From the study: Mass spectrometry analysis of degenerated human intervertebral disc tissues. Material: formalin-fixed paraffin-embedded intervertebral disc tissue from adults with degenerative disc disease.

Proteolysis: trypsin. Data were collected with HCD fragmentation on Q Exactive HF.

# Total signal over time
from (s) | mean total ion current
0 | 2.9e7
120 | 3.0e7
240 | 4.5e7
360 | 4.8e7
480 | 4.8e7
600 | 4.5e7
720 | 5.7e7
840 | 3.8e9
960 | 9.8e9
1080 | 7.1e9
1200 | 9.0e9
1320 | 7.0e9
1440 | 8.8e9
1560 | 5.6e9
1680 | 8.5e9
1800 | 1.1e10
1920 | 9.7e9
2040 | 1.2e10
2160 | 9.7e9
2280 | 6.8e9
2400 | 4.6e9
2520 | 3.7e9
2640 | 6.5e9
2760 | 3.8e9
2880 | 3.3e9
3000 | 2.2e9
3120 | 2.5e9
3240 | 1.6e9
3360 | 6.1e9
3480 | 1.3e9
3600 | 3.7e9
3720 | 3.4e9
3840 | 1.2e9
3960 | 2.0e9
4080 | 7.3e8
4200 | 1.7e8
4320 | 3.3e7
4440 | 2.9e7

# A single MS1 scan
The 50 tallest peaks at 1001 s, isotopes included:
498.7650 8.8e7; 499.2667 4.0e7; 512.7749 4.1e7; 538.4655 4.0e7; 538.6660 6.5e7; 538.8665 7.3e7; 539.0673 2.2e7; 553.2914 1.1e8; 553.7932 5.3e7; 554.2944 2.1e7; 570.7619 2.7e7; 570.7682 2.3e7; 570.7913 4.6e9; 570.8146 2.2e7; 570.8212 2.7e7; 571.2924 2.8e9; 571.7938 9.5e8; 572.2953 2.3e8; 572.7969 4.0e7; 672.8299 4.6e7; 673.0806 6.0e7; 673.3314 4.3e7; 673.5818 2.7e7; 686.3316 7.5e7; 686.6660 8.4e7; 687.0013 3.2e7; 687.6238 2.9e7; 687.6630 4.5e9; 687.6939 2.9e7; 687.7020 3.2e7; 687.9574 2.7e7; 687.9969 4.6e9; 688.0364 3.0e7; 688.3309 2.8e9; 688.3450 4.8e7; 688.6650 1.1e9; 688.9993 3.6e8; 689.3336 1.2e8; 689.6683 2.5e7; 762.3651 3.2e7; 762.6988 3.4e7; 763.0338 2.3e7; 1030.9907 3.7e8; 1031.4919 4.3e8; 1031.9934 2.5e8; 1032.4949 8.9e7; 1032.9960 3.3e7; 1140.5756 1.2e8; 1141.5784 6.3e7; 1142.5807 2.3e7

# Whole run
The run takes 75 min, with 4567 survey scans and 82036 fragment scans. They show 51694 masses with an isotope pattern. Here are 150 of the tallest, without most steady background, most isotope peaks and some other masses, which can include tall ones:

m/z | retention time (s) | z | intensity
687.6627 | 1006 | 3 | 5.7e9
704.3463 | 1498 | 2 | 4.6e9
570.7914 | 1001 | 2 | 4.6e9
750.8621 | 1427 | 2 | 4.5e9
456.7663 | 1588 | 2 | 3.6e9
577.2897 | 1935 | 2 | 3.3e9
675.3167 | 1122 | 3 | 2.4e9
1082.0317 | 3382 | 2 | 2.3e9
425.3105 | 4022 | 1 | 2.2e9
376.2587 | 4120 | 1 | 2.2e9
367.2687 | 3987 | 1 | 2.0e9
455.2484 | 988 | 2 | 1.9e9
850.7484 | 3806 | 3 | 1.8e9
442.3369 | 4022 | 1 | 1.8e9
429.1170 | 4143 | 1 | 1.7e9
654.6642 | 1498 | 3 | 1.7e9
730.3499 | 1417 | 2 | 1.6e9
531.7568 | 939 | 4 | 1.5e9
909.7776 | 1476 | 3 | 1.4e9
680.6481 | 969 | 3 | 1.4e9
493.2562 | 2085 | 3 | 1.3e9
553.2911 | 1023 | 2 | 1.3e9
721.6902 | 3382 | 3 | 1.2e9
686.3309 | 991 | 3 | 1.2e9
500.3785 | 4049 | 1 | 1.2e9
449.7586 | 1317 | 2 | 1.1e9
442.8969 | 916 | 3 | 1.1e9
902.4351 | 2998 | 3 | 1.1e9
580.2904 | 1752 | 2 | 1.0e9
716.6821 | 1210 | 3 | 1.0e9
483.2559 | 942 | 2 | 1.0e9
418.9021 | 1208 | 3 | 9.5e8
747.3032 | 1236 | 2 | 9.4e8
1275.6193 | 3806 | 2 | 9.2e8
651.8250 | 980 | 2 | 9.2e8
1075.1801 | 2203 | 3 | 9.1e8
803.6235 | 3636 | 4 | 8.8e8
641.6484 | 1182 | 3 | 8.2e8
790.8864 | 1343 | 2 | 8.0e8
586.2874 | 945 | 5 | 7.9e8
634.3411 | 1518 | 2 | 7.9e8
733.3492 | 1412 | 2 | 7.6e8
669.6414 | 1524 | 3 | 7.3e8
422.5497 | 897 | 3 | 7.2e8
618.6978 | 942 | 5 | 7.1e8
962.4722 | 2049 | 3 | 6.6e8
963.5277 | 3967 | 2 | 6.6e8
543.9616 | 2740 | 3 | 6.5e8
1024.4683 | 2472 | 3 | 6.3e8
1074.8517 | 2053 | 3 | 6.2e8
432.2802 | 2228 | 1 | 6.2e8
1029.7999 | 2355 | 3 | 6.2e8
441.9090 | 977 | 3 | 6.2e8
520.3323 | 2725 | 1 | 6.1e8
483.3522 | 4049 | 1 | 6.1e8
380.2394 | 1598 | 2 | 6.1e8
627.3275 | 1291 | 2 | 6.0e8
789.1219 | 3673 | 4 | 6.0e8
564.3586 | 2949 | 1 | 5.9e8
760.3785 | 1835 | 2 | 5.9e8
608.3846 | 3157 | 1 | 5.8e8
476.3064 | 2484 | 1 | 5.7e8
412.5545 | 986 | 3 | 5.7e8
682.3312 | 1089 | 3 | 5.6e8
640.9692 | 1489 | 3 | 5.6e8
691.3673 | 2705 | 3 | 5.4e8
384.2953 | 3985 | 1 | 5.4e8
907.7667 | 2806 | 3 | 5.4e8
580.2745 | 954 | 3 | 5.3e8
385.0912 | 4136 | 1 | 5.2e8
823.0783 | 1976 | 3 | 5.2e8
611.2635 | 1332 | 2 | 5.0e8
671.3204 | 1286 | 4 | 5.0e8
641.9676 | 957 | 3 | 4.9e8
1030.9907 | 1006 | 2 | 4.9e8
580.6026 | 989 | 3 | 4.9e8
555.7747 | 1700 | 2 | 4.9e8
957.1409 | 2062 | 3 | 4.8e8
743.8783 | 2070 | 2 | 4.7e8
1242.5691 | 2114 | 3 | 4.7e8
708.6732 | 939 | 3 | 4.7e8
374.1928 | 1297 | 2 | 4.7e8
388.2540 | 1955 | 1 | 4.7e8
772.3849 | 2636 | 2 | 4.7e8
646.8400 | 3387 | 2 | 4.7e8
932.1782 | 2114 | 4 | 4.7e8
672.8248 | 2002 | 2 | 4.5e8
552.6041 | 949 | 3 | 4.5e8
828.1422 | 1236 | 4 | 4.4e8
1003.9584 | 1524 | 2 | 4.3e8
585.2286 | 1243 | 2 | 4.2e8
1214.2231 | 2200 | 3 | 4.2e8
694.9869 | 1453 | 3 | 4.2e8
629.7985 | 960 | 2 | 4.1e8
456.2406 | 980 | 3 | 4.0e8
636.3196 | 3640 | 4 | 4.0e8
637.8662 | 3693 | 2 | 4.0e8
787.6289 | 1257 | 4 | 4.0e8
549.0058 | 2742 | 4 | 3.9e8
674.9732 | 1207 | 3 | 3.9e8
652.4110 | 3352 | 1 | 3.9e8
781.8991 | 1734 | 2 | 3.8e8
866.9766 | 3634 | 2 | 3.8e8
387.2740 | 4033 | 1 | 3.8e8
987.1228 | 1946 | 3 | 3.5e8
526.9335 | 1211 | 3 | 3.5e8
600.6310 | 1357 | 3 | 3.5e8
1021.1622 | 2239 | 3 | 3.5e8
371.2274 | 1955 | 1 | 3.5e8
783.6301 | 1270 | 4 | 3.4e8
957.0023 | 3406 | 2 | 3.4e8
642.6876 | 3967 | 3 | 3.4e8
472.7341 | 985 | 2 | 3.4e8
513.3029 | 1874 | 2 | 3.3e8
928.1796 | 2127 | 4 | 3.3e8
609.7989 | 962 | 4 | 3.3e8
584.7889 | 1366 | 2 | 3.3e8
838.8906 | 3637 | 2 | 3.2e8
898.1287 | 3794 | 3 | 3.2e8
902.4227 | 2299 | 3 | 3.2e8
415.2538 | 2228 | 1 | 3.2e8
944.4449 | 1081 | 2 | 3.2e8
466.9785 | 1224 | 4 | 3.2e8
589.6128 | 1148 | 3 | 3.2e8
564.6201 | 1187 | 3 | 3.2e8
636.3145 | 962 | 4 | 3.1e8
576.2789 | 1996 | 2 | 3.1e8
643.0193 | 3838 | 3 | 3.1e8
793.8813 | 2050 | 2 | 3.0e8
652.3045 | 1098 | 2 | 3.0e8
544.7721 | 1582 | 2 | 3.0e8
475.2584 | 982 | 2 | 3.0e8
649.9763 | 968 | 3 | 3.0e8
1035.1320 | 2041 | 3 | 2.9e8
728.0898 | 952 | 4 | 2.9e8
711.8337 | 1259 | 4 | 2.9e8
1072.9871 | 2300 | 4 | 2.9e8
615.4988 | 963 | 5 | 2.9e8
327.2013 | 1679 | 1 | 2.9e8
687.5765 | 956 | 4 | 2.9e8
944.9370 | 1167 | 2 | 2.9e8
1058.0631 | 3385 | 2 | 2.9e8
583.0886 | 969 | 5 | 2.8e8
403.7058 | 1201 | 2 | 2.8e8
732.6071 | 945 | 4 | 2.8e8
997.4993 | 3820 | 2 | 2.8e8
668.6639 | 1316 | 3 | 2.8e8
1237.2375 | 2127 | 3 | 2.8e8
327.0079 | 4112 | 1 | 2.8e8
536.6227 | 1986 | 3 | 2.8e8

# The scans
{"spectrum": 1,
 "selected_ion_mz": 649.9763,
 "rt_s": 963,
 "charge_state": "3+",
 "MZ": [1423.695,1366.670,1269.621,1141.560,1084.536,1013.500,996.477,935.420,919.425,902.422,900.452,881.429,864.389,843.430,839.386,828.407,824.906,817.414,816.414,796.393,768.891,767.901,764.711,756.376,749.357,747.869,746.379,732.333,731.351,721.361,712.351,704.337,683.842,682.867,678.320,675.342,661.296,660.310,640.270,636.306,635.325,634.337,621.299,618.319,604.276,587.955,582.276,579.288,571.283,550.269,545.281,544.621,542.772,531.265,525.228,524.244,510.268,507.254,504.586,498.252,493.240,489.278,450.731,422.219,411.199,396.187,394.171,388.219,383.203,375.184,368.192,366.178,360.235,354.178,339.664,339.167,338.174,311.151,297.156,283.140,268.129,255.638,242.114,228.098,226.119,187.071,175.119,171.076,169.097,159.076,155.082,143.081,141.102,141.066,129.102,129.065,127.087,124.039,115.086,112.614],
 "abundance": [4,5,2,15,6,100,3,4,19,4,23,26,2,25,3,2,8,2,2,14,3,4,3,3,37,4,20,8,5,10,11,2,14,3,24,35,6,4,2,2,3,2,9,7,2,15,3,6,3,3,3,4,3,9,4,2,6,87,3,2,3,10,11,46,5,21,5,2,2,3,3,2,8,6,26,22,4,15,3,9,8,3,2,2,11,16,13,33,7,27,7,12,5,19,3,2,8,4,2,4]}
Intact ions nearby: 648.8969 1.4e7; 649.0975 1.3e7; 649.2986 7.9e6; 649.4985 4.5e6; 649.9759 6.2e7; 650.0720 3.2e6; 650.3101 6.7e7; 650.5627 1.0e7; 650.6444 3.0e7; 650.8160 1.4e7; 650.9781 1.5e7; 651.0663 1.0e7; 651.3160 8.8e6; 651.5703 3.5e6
Hits:
#1 GEPGSAGPQGPPGPSGEEGKR (fairly confident)
Source protein: Collagen alpha-2(I) chain (COL1A2, P08123)
Annotated peaks:
mz,ion
159.076,a2+
175.119,y1+
187.071,b2+
226.119,internal-AGP
242.114,internal-PGS
283.140,internal-GPQ
338.174,y6++
339.167,internal-PGPS
354.178,internal-AGPQ
360.235,y3+
396.187,internal-PGPSG
489.278,y4+
493.240,internal-PPGPSG
498.252,y10-H2O++
507.254,y10++
525.228,internal-PGPSGE
587.955,y19+++
618.319,y5+
675.342,y6+
881.429,y19++
935.420,b11+
996.477,y10-NH3+
1013.500,y10+

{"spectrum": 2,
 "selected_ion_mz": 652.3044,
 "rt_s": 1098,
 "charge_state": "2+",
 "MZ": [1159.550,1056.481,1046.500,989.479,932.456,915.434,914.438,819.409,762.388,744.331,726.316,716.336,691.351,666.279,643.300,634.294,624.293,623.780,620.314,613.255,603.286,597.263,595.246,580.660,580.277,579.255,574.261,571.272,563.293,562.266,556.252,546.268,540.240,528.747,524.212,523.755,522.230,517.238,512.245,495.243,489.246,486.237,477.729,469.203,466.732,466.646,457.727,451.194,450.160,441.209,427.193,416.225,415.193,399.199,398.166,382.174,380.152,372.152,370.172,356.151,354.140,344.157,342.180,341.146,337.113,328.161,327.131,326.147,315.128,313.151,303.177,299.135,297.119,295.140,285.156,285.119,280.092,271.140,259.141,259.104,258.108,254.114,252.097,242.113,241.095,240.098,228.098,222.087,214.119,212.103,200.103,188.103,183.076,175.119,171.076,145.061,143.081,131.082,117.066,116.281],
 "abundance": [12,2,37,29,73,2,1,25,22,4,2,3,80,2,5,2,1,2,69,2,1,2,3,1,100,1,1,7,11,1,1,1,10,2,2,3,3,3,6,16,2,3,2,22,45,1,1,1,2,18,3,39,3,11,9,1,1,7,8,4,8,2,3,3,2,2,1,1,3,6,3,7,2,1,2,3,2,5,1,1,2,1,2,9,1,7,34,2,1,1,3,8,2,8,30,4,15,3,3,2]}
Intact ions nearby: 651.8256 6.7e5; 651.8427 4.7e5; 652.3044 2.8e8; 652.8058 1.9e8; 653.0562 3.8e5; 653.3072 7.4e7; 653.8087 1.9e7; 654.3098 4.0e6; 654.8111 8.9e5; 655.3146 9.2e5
Hits:
#1 GSP(ox)GGP(ox)GAAGFP(ox)GAR (leaning)
Source protein: Collagen alpha-1(III) chain (COL3A1, P02461), if the peptide is right
Annotated peaks:
mz,ion
117.066,a2+
143.081,internal-AA
145.061,b2+
171.076,internal-P(ox)G
175.119,y1+
200.103,internal-GAA
228.098,internal-P(ox)GG
240.098,b3-H2O+
242.113,internal-P(ox)GA
258.108,b3+
285.119,internal-GGP(ox)G
297.119,b4-H2O+
299.135,internal-GP(ox)GA
303.177,y3+
313.151,internal-P(ox)GAA
315.128,b4+
341.146,internal-P(ox)GGP(ox)
344.157,a5+
354.140,b5-H2O+
370.172,internal-P(ox)GAAG
372.152,b5+
398.166,internal-P(ox)GGP(ox)G
399.199,y4-NH3+
416.225,y4+
466.732,y10++
469.203,internal-P(ox)GGP(ox)GA
495.243,y11++
517.238,internal-P(ox)GAAGF
523.755,y12++
524.212,b7-H2O+
546.268,y5-NH3+
563.293,y5+
580.277,y13++
595.246,b8-H2O+
603.286,y6-NH3+
613.255,b8+
620.314,y6+
643.300,precursor-H2O++
666.279,b9-H2O+
691.351,y7+
762.388,y8+
819.409,y9+
915.434,y10-NH3+
932.456,y10+
989.479,y11+
1046.500,y12+
1159.550,y13+

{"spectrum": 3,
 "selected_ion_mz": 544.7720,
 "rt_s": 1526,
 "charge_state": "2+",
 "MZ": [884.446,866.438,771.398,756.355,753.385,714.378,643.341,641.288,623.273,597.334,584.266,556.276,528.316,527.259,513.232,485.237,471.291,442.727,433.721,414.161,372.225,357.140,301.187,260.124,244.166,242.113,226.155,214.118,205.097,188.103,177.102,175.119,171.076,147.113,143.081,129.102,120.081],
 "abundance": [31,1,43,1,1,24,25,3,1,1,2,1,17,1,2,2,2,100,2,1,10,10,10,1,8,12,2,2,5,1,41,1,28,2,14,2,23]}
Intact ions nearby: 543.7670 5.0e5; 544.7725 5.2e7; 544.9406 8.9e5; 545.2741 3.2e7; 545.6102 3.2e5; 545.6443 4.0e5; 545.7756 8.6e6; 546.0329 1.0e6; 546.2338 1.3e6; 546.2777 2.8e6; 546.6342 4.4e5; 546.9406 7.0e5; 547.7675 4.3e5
Hits:
#1 GFP(ox)GADGVAGPK (fairly confident)
Source protein: Collagen alpha-1(I) chain (COL1A1, P02452)
Annotated peaks:
mz,ion
120.081,immonium F
129.102,y1-H2O+
143.081,internal-P(ox)G-CO
147.113,y1+
171.076,internal-P(ox)G
177.102,a2+
205.097,b2+
226.155,y2-H2O+
242.113,internal-P(ox)GA
244.166,y2+
301.187,y3+
357.140,internal-P(ox)GAD
372.225,y4+
414.161,internal-P(ox)GADG
433.721,y10-H2O++
442.727,y10++
471.291,y5+
513.232,internal-P(ox)GADGV
528.316,y6+
643.341,y7+
714.378,y8+
753.385,y9-H2O+
771.398,y9+
866.438,y10-H2O+
884.446,y10+

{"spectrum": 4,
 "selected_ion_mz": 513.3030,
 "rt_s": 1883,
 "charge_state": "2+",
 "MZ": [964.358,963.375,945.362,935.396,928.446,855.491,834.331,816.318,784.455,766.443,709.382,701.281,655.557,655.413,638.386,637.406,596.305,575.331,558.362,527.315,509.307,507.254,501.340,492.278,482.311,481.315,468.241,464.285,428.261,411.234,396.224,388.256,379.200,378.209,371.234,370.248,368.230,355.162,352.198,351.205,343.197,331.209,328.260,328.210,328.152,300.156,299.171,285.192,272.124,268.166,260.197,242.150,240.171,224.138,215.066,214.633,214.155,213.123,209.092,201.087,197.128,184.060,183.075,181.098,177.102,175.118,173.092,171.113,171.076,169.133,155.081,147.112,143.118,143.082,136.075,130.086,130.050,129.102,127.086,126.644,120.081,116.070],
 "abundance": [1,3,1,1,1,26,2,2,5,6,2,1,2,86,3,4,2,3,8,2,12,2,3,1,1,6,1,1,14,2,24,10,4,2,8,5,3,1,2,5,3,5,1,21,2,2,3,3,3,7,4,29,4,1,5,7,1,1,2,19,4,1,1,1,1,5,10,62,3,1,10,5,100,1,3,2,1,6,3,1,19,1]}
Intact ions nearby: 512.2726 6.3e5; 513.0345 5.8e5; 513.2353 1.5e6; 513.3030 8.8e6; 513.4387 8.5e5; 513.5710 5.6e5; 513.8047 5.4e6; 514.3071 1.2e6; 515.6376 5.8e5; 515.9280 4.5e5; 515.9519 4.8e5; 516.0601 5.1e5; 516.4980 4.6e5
Hits:
#1 AVAEPGIQLK (confident)
Source protein: Cartilage oligomeric matrix protein (COMP, P49747) (or a close relative)
Annotated peaks:
mz,ion
127.086,internal-PG-CO
129.102,y1-H2O+
130.086,y1-NH3+
143.118,a2+
147.112,y1+
155.081,internal-PG
171.113,b2+
173.092,internal-AE-CO
183.075,internal-AE-H2O
201.087,internal-AE
214.155,a3+
224.138,b3-H2O+
242.150,b3+
260.197,y2+
268.166,internal-PGI
299.171,internal-GIQ
300.156,internal-VAE
328.210,y6++
355.162,internal-AEPG
370.248,y3-H2O+
388.256,y3+
396.224,internal-PGIQ
468.241,b5+
501.340,y4+
507.254,b6-H2O+
509.307,internal-PGIQL
558.362,y5+
638.386,y6-NH3+
655.413,y6+
766.443,y7-H2O+
784.455,y7+
855.491,y8+

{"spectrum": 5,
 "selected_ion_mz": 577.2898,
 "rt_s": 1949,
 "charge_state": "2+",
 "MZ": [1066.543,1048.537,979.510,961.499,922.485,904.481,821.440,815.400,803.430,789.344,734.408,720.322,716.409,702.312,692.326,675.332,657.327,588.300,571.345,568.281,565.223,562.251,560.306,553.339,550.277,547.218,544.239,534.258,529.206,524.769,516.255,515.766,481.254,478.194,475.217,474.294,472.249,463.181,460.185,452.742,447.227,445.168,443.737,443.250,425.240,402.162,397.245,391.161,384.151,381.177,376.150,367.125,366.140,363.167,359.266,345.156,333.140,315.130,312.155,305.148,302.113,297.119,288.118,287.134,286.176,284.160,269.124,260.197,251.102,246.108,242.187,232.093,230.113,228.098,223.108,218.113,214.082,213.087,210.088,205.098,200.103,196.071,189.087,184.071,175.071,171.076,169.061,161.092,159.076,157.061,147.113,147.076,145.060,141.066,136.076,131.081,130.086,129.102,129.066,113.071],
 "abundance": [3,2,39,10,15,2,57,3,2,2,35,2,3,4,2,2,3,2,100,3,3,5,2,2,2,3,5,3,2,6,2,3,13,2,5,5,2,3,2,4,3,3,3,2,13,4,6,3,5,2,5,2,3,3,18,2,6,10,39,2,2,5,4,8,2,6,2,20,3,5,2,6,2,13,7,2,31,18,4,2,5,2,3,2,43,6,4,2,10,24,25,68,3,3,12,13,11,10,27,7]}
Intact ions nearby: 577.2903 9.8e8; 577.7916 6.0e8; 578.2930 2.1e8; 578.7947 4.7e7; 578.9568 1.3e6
Hits:
#1 SSGTSYPDVLK (confident)
Source protein: Serine protease 1 (PRSS1, P00760, Bos taurus), a common contaminant
Annotated peaks:
mz,ion
129.102,y1-H2O+
130.086,y1-NH3+
131.081,internal-GT-CO
136.076,immonium Y
141.066,internal-GT-H2O
145.060,internal-SG
147.076,a2+
147.113,y1+
157.061,b2-H2O+
159.076,internal-GT
161.092,internal-TS-CO
171.076,internal-TS-H2O
175.071,b2+
189.087,internal-TS
213.087,internal-PD
214.082,b3-H2O+
223.108,internal-SY-CO
228.098,internal-SGT-H2O
232.093,b3+
242.187,y2-H2O+
246.108,internal-SGT
251.102,internal-SY
260.197,y2+
286.176,y5++
305.148,a4+
312.155,internal-PDV
315.130,b4-H2O+
333.140,b4+
359.266,y3+
376.150,internal-YPD
402.162,b5-H2O+
425.240,internal-PDVL
452.742,y8-H2O++
463.181,internal-SYPD
474.294,y4+
475.217,internal-YPDV
481.254,y9-H2O++
524.769,y10-H2O++
553.339,y5-H2O+
565.223,b6-H2O+
568.281,precursor-H2O++
571.345,y5+
734.408,y6+
803.430,y7-H2O+
821.440,y7+
904.481,y8-H2O+
922.485,y8+
961.499,y9-H2O+
979.510,y9+
1048.537,y10-H2O+
1066.543,y10+

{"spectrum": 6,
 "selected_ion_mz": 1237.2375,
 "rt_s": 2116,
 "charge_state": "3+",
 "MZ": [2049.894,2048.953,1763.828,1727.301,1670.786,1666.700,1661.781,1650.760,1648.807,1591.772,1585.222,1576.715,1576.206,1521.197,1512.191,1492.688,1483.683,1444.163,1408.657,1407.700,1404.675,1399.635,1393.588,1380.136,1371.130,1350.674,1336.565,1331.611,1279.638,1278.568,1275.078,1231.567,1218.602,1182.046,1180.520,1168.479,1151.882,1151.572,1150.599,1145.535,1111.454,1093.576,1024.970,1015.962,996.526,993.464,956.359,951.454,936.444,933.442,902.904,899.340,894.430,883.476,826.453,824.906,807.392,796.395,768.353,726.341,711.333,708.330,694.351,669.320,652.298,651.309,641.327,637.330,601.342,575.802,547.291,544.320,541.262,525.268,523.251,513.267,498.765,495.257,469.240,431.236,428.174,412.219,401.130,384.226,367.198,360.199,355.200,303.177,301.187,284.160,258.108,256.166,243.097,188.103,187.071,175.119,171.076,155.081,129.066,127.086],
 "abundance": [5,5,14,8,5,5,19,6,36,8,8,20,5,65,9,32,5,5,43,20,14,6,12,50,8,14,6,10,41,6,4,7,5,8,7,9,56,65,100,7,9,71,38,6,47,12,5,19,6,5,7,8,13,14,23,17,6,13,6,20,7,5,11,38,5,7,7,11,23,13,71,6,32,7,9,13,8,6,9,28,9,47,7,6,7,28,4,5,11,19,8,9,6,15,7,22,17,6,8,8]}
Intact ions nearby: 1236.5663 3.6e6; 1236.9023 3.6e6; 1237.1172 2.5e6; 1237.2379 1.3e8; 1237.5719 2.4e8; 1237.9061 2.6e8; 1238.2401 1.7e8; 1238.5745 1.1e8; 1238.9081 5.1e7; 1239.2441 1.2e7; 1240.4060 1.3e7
Hits:
#1 AGEP(ox)GLQGPAGPP(ox)GEKGEP(ox)GDDGPSGAEGPP(ox)GPQGLAGQR (leaning)
Source protein: Collagen alpha-1(II) chain (COL2A1, P02458), if the peptide is right
Annotated peaks:
mz,ion
127.086,internal-GP-CO
129.066,b2+
155.081,internal-GP
171.076,internal-P(ox)G
175.119,y1+
187.071,internal-GE
243.097,internal-EP(ox)
258.108,b3+
284.160,internal-P(ox)GL
303.177,y2+
360.199,y3+
401.130,internal-P(ox)GDD
412.219,internal-P(ox)GLQ
428.174,b5+
431.236,y4+
469.240,internal-P(ox)GLQG
498.765,y10++
513.267,a6+
523.251,b6-H2O+
525.268,internal-PP(ox)GEK
541.262,b6+
544.320,y5+
547.291,y11++
575.802,y12++
601.342,y6+
641.327,a7+
651.309,b7-H2O+
652.298,b7-NH3+
669.320,b7+
708.330,b8-H2O+
726.341,b8+
796.395,y17++
824.906,y18++
826.453,y8+
883.476,y9+
894.430,b10+
933.442,b11-H2O+
951.454,b11+
996.526,y10+
1015.962,y22-H2O++
1024.970,y22++
1093.576,y11+
1150.599,y12+
1180.520,b26++
1182.046,y25++
1231.567,precursor-NH3+++
1275.078,y27++
1279.638,y13+
1331.611,y28++
1350.674,y14+
1371.130,y29-H2O++
1380.136,y29++
1399.635,y30-H2O++
1407.700,y15+
1444.163,y31++
1483.683,y32-H2O++
1492.688,y32++
1512.191,y33-H2O++
1521.197,y33++
1576.206,y34-H2O++
1576.715,y34-NH3++
1585.222,y34++
1591.772,y17+
1648.807,y18+
1661.781,b18+
1763.828,y19+

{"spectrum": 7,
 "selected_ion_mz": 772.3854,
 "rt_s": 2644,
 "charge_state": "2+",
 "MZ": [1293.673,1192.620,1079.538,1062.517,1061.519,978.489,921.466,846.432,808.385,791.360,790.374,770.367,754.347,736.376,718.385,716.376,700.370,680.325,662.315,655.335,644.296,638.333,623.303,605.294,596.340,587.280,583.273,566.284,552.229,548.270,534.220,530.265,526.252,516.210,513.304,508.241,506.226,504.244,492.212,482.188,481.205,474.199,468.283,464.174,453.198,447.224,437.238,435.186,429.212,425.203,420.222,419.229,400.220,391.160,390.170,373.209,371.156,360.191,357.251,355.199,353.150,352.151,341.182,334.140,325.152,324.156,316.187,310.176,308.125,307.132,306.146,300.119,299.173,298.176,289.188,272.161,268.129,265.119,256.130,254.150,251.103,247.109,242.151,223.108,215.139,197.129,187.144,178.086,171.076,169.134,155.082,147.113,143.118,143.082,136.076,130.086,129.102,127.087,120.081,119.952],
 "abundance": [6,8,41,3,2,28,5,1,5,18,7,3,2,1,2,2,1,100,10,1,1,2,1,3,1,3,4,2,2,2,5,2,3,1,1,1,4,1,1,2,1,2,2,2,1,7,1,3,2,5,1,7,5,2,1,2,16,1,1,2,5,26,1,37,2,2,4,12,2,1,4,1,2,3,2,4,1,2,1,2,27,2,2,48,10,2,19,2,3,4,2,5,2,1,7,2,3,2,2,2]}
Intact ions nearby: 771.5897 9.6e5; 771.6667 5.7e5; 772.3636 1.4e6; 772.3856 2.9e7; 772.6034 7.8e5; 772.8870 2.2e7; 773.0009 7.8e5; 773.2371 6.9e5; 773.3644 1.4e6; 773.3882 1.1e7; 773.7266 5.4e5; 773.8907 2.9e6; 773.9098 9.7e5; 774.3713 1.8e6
Hits:
#1 SYTITGLQPGTDYK (confident)
Source protein: Fibronectin (FN1, P02751)
Annotated peaks:
mz,ion
127.087,internal-PG-CO
129.102,y1-H2O+
130.086,y1-NH3+
136.076,immonium Y
147.113,y1+
155.082,internal-PG
187.144,internal-TI-CO
197.129,internal-TI-H2O
215.139,internal-TI
223.108,a2+
242.151,internal-LQ
247.109,internal-YT-H2O
251.103,b2+
254.150,internal-ITG-H2O
256.130,internal-PGT
265.119,internal-YT
272.161,internal-ITG
298.176,internal-TIT-H2O
299.173,internal-GLQ
310.176,y2+
316.187,internal-TIT
324.156,a3+
334.140,b3-H2O+
352.151,b3+
371.156,internal-PGTD
373.209,internal-TITG
400.220,internal-TGLQ
425.203,y3+
447.224,b4-H2O+
508.241,y4-H2O+
526.252,y4+
534.220,internal-PGTDY
548.270,b5-H2O+
566.284,b5+
583.273,y5+
605.294,b6-H2O+
623.303,b6+
638.333,y12-H2O++
662.315,y6-H2O+
680.325,y6+
718.385,b7-H2O+
790.374,y7-H2O+
791.360,y7-NH3+
808.385,y7+
846.432,b8-H2O+
921.466,y8+
978.489,y9+
1061.519,y10-H2O+
1062.517,y10-NH3+
1079.538,y10+
1192.620,y11+
1293.673,y12+

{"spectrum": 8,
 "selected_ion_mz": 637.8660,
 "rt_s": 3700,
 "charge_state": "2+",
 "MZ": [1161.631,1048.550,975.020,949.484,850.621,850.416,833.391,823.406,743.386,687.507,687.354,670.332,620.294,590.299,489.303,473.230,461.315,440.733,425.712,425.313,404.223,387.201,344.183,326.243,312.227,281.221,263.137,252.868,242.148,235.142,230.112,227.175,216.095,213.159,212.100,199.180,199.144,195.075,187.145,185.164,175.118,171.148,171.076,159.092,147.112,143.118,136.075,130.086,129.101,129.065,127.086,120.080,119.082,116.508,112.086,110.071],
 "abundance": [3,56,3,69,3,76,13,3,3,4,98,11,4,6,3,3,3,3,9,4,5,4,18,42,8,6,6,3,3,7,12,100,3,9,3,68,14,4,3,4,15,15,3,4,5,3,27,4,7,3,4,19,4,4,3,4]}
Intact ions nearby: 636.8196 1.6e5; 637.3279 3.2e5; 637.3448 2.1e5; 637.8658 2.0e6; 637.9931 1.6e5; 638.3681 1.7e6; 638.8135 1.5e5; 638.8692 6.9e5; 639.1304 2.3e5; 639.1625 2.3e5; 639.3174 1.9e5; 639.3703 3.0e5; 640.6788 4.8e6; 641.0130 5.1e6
Hits:
#1 LLVVYPWTQR (confident)
Source protein: Hemoglobin subunit beta (HBB, P68871) (or a close relative)
Annotated peaks:
mz,ion
112.086,immonium R-NH3
136.075,immonium Y
159.092,immonium W
171.148,internal-VV-CO
175.118,y1+
185.164,internal-LV-CO
199.144,internal-VV
199.180,a2+
213.159,internal-LV
227.175,b2+
230.112,internal-TQ
235.142,internal-VY-CO
263.137,internal-VY
312.227,internal-LVV
326.243,b3+
344.183,y5++
387.201,y3-NH3+
404.223,y3+
425.313,b4+
425.712,y6++
590.299,y4+
670.332,y5-NH3+
687.354,y5+
833.391,y6-NH3+
850.416,y6+
949.484,y7+
1048.550,y8+
1161.631,y9+

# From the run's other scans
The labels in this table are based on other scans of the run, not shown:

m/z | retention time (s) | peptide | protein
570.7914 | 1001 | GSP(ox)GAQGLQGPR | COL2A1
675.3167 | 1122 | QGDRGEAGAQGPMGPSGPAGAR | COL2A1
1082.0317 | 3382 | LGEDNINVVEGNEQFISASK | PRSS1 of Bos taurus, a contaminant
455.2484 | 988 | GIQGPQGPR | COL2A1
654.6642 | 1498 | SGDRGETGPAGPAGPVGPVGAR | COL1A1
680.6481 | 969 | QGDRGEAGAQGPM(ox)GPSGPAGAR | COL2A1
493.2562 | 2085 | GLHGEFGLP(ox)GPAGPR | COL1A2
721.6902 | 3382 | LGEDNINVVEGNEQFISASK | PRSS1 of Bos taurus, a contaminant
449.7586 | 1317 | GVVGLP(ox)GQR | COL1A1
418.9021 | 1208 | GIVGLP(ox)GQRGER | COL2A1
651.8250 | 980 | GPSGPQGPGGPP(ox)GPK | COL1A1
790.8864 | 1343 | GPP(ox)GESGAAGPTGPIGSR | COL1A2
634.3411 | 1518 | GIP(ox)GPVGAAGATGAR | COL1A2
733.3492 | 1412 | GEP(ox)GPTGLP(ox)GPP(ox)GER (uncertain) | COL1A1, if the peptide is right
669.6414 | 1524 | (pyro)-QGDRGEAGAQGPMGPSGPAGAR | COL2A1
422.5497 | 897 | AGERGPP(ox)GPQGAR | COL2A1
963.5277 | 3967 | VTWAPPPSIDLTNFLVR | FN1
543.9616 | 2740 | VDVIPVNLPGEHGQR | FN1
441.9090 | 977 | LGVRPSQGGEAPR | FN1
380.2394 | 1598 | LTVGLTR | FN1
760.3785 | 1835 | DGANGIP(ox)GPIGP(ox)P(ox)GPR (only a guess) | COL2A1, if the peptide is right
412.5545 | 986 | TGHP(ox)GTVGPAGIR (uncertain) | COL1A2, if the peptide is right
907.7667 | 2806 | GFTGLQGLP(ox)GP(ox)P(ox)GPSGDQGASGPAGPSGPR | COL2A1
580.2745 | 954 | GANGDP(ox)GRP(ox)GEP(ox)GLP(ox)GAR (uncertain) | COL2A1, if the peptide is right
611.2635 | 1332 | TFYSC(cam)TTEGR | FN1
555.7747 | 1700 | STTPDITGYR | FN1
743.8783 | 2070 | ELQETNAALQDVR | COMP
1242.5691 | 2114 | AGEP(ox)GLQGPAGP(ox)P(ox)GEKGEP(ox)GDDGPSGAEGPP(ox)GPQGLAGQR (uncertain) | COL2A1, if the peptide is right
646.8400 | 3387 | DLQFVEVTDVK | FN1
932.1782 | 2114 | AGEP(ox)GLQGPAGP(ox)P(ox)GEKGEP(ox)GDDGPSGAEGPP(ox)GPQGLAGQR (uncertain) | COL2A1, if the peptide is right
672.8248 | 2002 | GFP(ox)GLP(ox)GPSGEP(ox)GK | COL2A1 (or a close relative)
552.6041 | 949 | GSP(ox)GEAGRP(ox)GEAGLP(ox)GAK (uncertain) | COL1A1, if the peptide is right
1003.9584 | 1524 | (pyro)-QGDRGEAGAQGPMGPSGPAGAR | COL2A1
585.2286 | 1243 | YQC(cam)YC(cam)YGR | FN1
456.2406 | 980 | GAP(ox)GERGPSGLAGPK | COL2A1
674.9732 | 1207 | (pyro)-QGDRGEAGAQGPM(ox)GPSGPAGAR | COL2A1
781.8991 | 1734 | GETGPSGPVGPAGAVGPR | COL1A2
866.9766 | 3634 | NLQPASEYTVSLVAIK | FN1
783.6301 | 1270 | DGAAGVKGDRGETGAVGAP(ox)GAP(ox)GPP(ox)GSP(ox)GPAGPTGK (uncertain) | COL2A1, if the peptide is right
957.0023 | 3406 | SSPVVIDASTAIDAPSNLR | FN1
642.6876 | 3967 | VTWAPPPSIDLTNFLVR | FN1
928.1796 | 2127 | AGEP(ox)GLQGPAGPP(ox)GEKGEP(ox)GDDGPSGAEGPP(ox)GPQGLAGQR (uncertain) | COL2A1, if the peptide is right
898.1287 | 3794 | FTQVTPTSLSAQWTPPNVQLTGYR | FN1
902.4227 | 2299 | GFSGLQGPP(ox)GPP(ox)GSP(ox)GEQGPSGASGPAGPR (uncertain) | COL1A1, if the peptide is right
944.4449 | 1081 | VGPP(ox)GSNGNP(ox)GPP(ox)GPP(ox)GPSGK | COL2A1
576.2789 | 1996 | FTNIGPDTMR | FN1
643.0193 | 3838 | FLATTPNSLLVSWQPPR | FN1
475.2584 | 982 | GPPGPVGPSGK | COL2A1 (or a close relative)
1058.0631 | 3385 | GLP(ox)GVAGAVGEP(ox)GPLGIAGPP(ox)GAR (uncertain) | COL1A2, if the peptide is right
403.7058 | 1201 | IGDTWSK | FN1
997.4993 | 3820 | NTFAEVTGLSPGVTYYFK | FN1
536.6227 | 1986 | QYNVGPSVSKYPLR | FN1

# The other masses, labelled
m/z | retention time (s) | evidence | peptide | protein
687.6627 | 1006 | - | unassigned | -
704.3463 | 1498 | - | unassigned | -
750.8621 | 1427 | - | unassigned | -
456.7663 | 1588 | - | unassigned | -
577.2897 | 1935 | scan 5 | SSGTSYPDVLK | PRSS1 of Bos taurus, a contaminant
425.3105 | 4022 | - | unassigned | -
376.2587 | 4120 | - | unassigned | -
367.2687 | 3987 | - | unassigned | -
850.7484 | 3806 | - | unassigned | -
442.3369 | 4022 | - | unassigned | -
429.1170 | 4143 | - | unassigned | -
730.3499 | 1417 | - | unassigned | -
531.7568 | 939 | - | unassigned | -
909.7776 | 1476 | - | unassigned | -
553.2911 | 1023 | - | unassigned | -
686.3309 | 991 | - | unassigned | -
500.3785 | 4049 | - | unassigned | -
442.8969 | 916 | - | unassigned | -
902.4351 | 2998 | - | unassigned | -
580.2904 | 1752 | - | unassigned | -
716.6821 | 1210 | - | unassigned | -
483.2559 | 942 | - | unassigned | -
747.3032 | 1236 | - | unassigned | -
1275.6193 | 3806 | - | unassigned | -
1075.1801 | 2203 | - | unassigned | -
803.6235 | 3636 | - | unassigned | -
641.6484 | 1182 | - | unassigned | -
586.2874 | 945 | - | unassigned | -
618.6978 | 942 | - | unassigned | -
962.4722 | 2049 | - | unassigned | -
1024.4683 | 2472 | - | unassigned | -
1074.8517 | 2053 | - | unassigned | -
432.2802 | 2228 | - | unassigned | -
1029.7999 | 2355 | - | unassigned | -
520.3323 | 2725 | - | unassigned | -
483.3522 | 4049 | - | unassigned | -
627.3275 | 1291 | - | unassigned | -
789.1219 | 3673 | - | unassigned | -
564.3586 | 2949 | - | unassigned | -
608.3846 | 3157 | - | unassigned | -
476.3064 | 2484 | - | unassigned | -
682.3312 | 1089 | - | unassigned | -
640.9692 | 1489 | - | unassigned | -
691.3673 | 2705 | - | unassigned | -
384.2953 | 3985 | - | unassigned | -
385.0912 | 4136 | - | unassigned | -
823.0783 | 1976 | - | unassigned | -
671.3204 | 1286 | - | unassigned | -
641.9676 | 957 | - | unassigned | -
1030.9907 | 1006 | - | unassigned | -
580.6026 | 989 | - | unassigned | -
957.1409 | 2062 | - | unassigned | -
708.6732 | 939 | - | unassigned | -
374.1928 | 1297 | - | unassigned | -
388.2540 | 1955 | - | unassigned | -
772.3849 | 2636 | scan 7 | SYTITGLQPGTDYK | FN1
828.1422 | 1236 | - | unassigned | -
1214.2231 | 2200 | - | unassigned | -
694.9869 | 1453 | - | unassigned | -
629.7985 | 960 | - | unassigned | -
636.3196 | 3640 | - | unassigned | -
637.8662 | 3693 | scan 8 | LLVVYPWTQR | HBB (or a close relative)
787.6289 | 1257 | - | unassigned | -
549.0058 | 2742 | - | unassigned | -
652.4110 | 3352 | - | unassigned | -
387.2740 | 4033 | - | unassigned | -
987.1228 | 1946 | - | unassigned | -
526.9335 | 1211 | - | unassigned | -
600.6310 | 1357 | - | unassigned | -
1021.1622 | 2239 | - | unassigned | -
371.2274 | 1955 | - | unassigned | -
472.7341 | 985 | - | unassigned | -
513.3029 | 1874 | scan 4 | AVAEPGIQLK | COMP (or a close relative)
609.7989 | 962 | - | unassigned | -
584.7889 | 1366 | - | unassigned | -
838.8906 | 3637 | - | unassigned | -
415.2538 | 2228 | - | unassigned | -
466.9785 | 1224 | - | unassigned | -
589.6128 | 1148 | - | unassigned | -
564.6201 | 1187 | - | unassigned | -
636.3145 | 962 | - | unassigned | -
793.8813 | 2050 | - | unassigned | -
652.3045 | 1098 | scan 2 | GSP(ox)GGP(ox)GAAGFP(ox)GAR (uncertain) | COL3A1, if the peptide is right
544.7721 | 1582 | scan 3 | GFP(ox)GADGVAGPK | COL1A1
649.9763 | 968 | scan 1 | GEPGSAGPQGPPGPSGEEGKR | COL1A2
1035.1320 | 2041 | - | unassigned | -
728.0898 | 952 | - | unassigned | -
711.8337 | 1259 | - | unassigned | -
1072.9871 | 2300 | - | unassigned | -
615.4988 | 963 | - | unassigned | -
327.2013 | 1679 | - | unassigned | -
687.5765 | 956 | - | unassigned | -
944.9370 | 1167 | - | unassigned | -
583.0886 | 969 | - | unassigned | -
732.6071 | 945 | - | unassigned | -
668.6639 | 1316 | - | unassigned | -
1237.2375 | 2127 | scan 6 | AGEP(ox)GLQGPAGPP(ox)GEKGEP(ox)GDDGPSGAEGPP(ox)GPQGLAGQR (uncertain) | COL2A1, if the peptide is right
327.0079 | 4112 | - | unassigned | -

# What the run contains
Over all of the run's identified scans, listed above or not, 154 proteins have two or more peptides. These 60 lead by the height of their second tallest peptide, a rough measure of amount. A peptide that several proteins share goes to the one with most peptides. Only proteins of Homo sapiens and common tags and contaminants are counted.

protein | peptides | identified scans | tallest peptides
Serine protease 1 (PRSS1, P00760, Bos taurus), a common contaminant | 28 | 222 | 3.4e9 3.3e9 2.3e9
Collagen alpha-1(II) chain (COL2A1, P02458) | 90 | 423 | 4.6e9 2.4e9 1.9e9
Collagen alpha-1(I) chain (COL1A1, P02452) | 79 | 347 | 1.7e9 1.1e9 9.2e8
Collagen alpha-2(I) chain (COL1A2, P08123) | 50 | 173 | 1.3e9 8.2e8 8.0e8
Fibronectin (FN1, P02751) | 243 | 1174 | 6.6e8 6.5e8 6.2e8
Cartilage oligomeric matrix protein (COMP, P49747) | 72 | 282 | 4.7e8 3.3e8 2.4e8
Hemoglobin subunit beta (HBB, P68871) | 17 | 64 | 4.0e8 2.6e8 1.3e8
Aggrecan core protein (ACAN, P16112) | 47 | 173 | 2.7e8 2.5e8 1.6e8
Collagen alpha-1(III) chain (COL3A1, P02461) | 29 | 86 | 3.0e8 2.3e8 1.3e8
Hemoglobin subunit alpha (HBA1, P69905) | 11 | 39 | 2.6e8 1.6e8 1.4e8
Prolargin (PRELP, P51888) | 34 | 149 | 1.3e8 1.3e8 1.1e8
Decorin (DCN, P07585) | 45 | 146 | 2.1e8 1.3e8 6.0e7
Lumican (LUM, P51884) | 19 | 69 | 1.6e8 1.3e8 6.9e7
Clusterin (CLU, P10909) | 31 | 107 | 2.2e8 1.2e8 1.1e8
Mimecan (OGN, P20774) | 23 | 81 | 1.4e8 1.2e8 9.0e7
Biglycan (BGN, P21810) | 28 | 98 | 1.5e8 1.1e8 8.6e7
Fibromodulin (FMOD, Q06828) | 14 | 58 | 1.2e8 9.9e7 6.2e7
Cartilage intermediate layer protein 1 (CILP, O75339) | 73 | 205 | 1.4e8 9.8e7 9.6e7
Keratin, type II cytoskeletal 1 (KRT1, P04264), a common contaminant | 39 | 68 | 1.5e8 8.4e7 6.0e7
Keratin, type I cytoskeletal 10 (KRT10, P13645), a common contaminant | 34 | 52 | 6.8e7 6.7e7 5.7e7
Versican core protein (VCAN, P13611) | 22 | 49 | 6.7e7 6.6e7 6.3e7
Proteoglycan 4 (PRG4, Q92954) | 32 | 97 | 7.8e7 6.2e7 4.4e7
Lysozyme C (LYZ, P61626) | 14 | 28 | 1.1e8 5.8e7 5.8e7
Cartilage intermediate layer protein 2 (CILP2, Q8IUL8) | 60 | 128 | 8.4e7 4.5e7 4.2e7
Chondroadherin (CHAD, O15335) | 16 | 63 | 4.5e7 4.4e7 3.8e7
Collagen alpha-3(VI) chain (COL6A3, P12111) | 103 | 173 | 4.9e7 4.2e7 3.4e7
Collagen alpha-2(V) chain (COL5A2, P05997) | 17 | 30 | 8.6e7 4.2e7 2.6e7
Target of Nesh-SH3 (ABI3BP, Q7Z7G0) | 26 | 84 | 4.2e7 3.8e7 3.6e7
Collagen alpha-1(VI) chain (COL6A1, P12109) | 28 | 63 | 5.0e7 3.3e7 3.2e7
Collagen alpha-2(XI) chain (COL11A2, P13942) | 18 | 37 | 4.3e7 2.9e7 1.6e7
Albumin (ALB, P02768) | 43 | 65 | 3.2e7 2.7e7 2.2e7
Hyaluronan and proteoglycan link protein 1 (HAPLN1, P10915) | 22 | 53 | 3.4e7 2.1e7 2.0e7
Glia-derived nexin (SERPINE2, P07093) | 17 | 32 | 3.9e7 1.9e7 8.8e6
Collagen alpha-2(VI) chain (COL6A2, P12110) | 20 | 42 | 1.8e7 1.8e7 1.8e7
Collagen alpha-1(XI) chain (COL11A1, P12107) | 12 | 24 | 4.4e7 1.8e7 9.4e6
Keratin, type II cytoskeletal 2 epidermal (KRT2, P35908), a common contaminant | 28 | 41 | 4.6e7 1.7e7 1.7e7
Sushi repeat-containing protein SRPX2 (SRPX2, O60687) | 21 | 38 | 1.8e7 1.6e7 1.3e7
Angiogenin (ANG, P03950) | 7 | 16 | 2.0e7 1.6e7 1.2e7
Keratin, type I cytoskeletal 9 (KRT9, P35527), a common contaminant | 20 | 32 | 1.6e7 1.3e7 1.3e7
Lactadherin (MFGE8, Q08431) | 11 | 17 | 1.8e7 1.3e7 9.8e6
Phospholipase A2, membrane associated (PLA2G2A, P14555) | 4 | 7 | 3.1e7 1.3e7 9.7e6
Immunoglobulin gamma-1 heavy chain (P0DOX5) (or a close relative) | 11 | 19 | 1.4e7 1.1e7 9.9e6
Fibroblast growth factor-binding protein 2 (FGFBP2, Q9BYJ0) | 10 | 17 | 1.4e7 1.1e7 6.7e6
Actin, alpha skeletal muscle (ACTA1, P68133) | 11 | 18 | 1.1e7 9.9e6 7.6e6
Serine protease HTRA1 (HTRA1, Q92743) | 27 | 51 | 3.0e7 9.6e6 9.4e6
Dermatopontin (DPT, Q07507) | 7 | 14 | 3.2e7 9.3e6 7.7e6
Fibrillin-1 (FBN1, P35555) | 19 | 21 | 9.4e6 9.1e6 5.5e6
Leukocyte cell-derived chemotaxin 1 (CNMD, O75829) | 2 | 6 | 4.9e7 7.5e6
Ribonuclease 4 (RNASE4, P34096) | 4 | 6 | 9.7e6 7.0e6 2.0e6
Procollagen C-endopeptidase enhancer 2 (PCOLCE2, Q9UKZ9) | 13 | 24 | 1.7e7 6.3e6 4.7e6
Complement C3 (C3, P01024) | 17 | 18 | 7.5e6 6.1e6 5.1e6
Basement membrane-specific heparan sulfate proteoglycan core protein (HSPG2, P98160) | 48 | 57 | 6.3e6 5.7e6 5.0e6
Hemoglobin subunit delta (HBD, P02042) | 6 | 7 | 1.2e7 5.4e6 5.3e6
Vimentin (VIM, P08670) | 21 | 25 | 5.4e6 5.0e6 3.8e6
Transthyretin (TTR, P02766) | 8 | 20 | 7.3e6 5.0e6 3.1e6
Keratin, type II cytoskeletal 5 (KRT5, P13647), a common contaminant | 8 | 8 | 5.7e6 5.0e6 3.1e6
Keratin, type I cytoskeletal 14 (KRT14, P02533), a common contaminant | 9 | 9 | 5.2e6 4.8e6 3.0e6
Peptidyl-prolyl cis-trans isomerase B (PPIB, P23284) | 4 | 5 | 7.2e6 4.8e6 2.0e6
Alpha-enolase (ENO1, P06733) | 10 | 12 | 5.3e6 4.7e6 4.1e6
Immunoglobulin kappa constant (IGKC, P01834) (or a close relative) | 5 | 10 | 9.9e6 4.7e6 3.9e6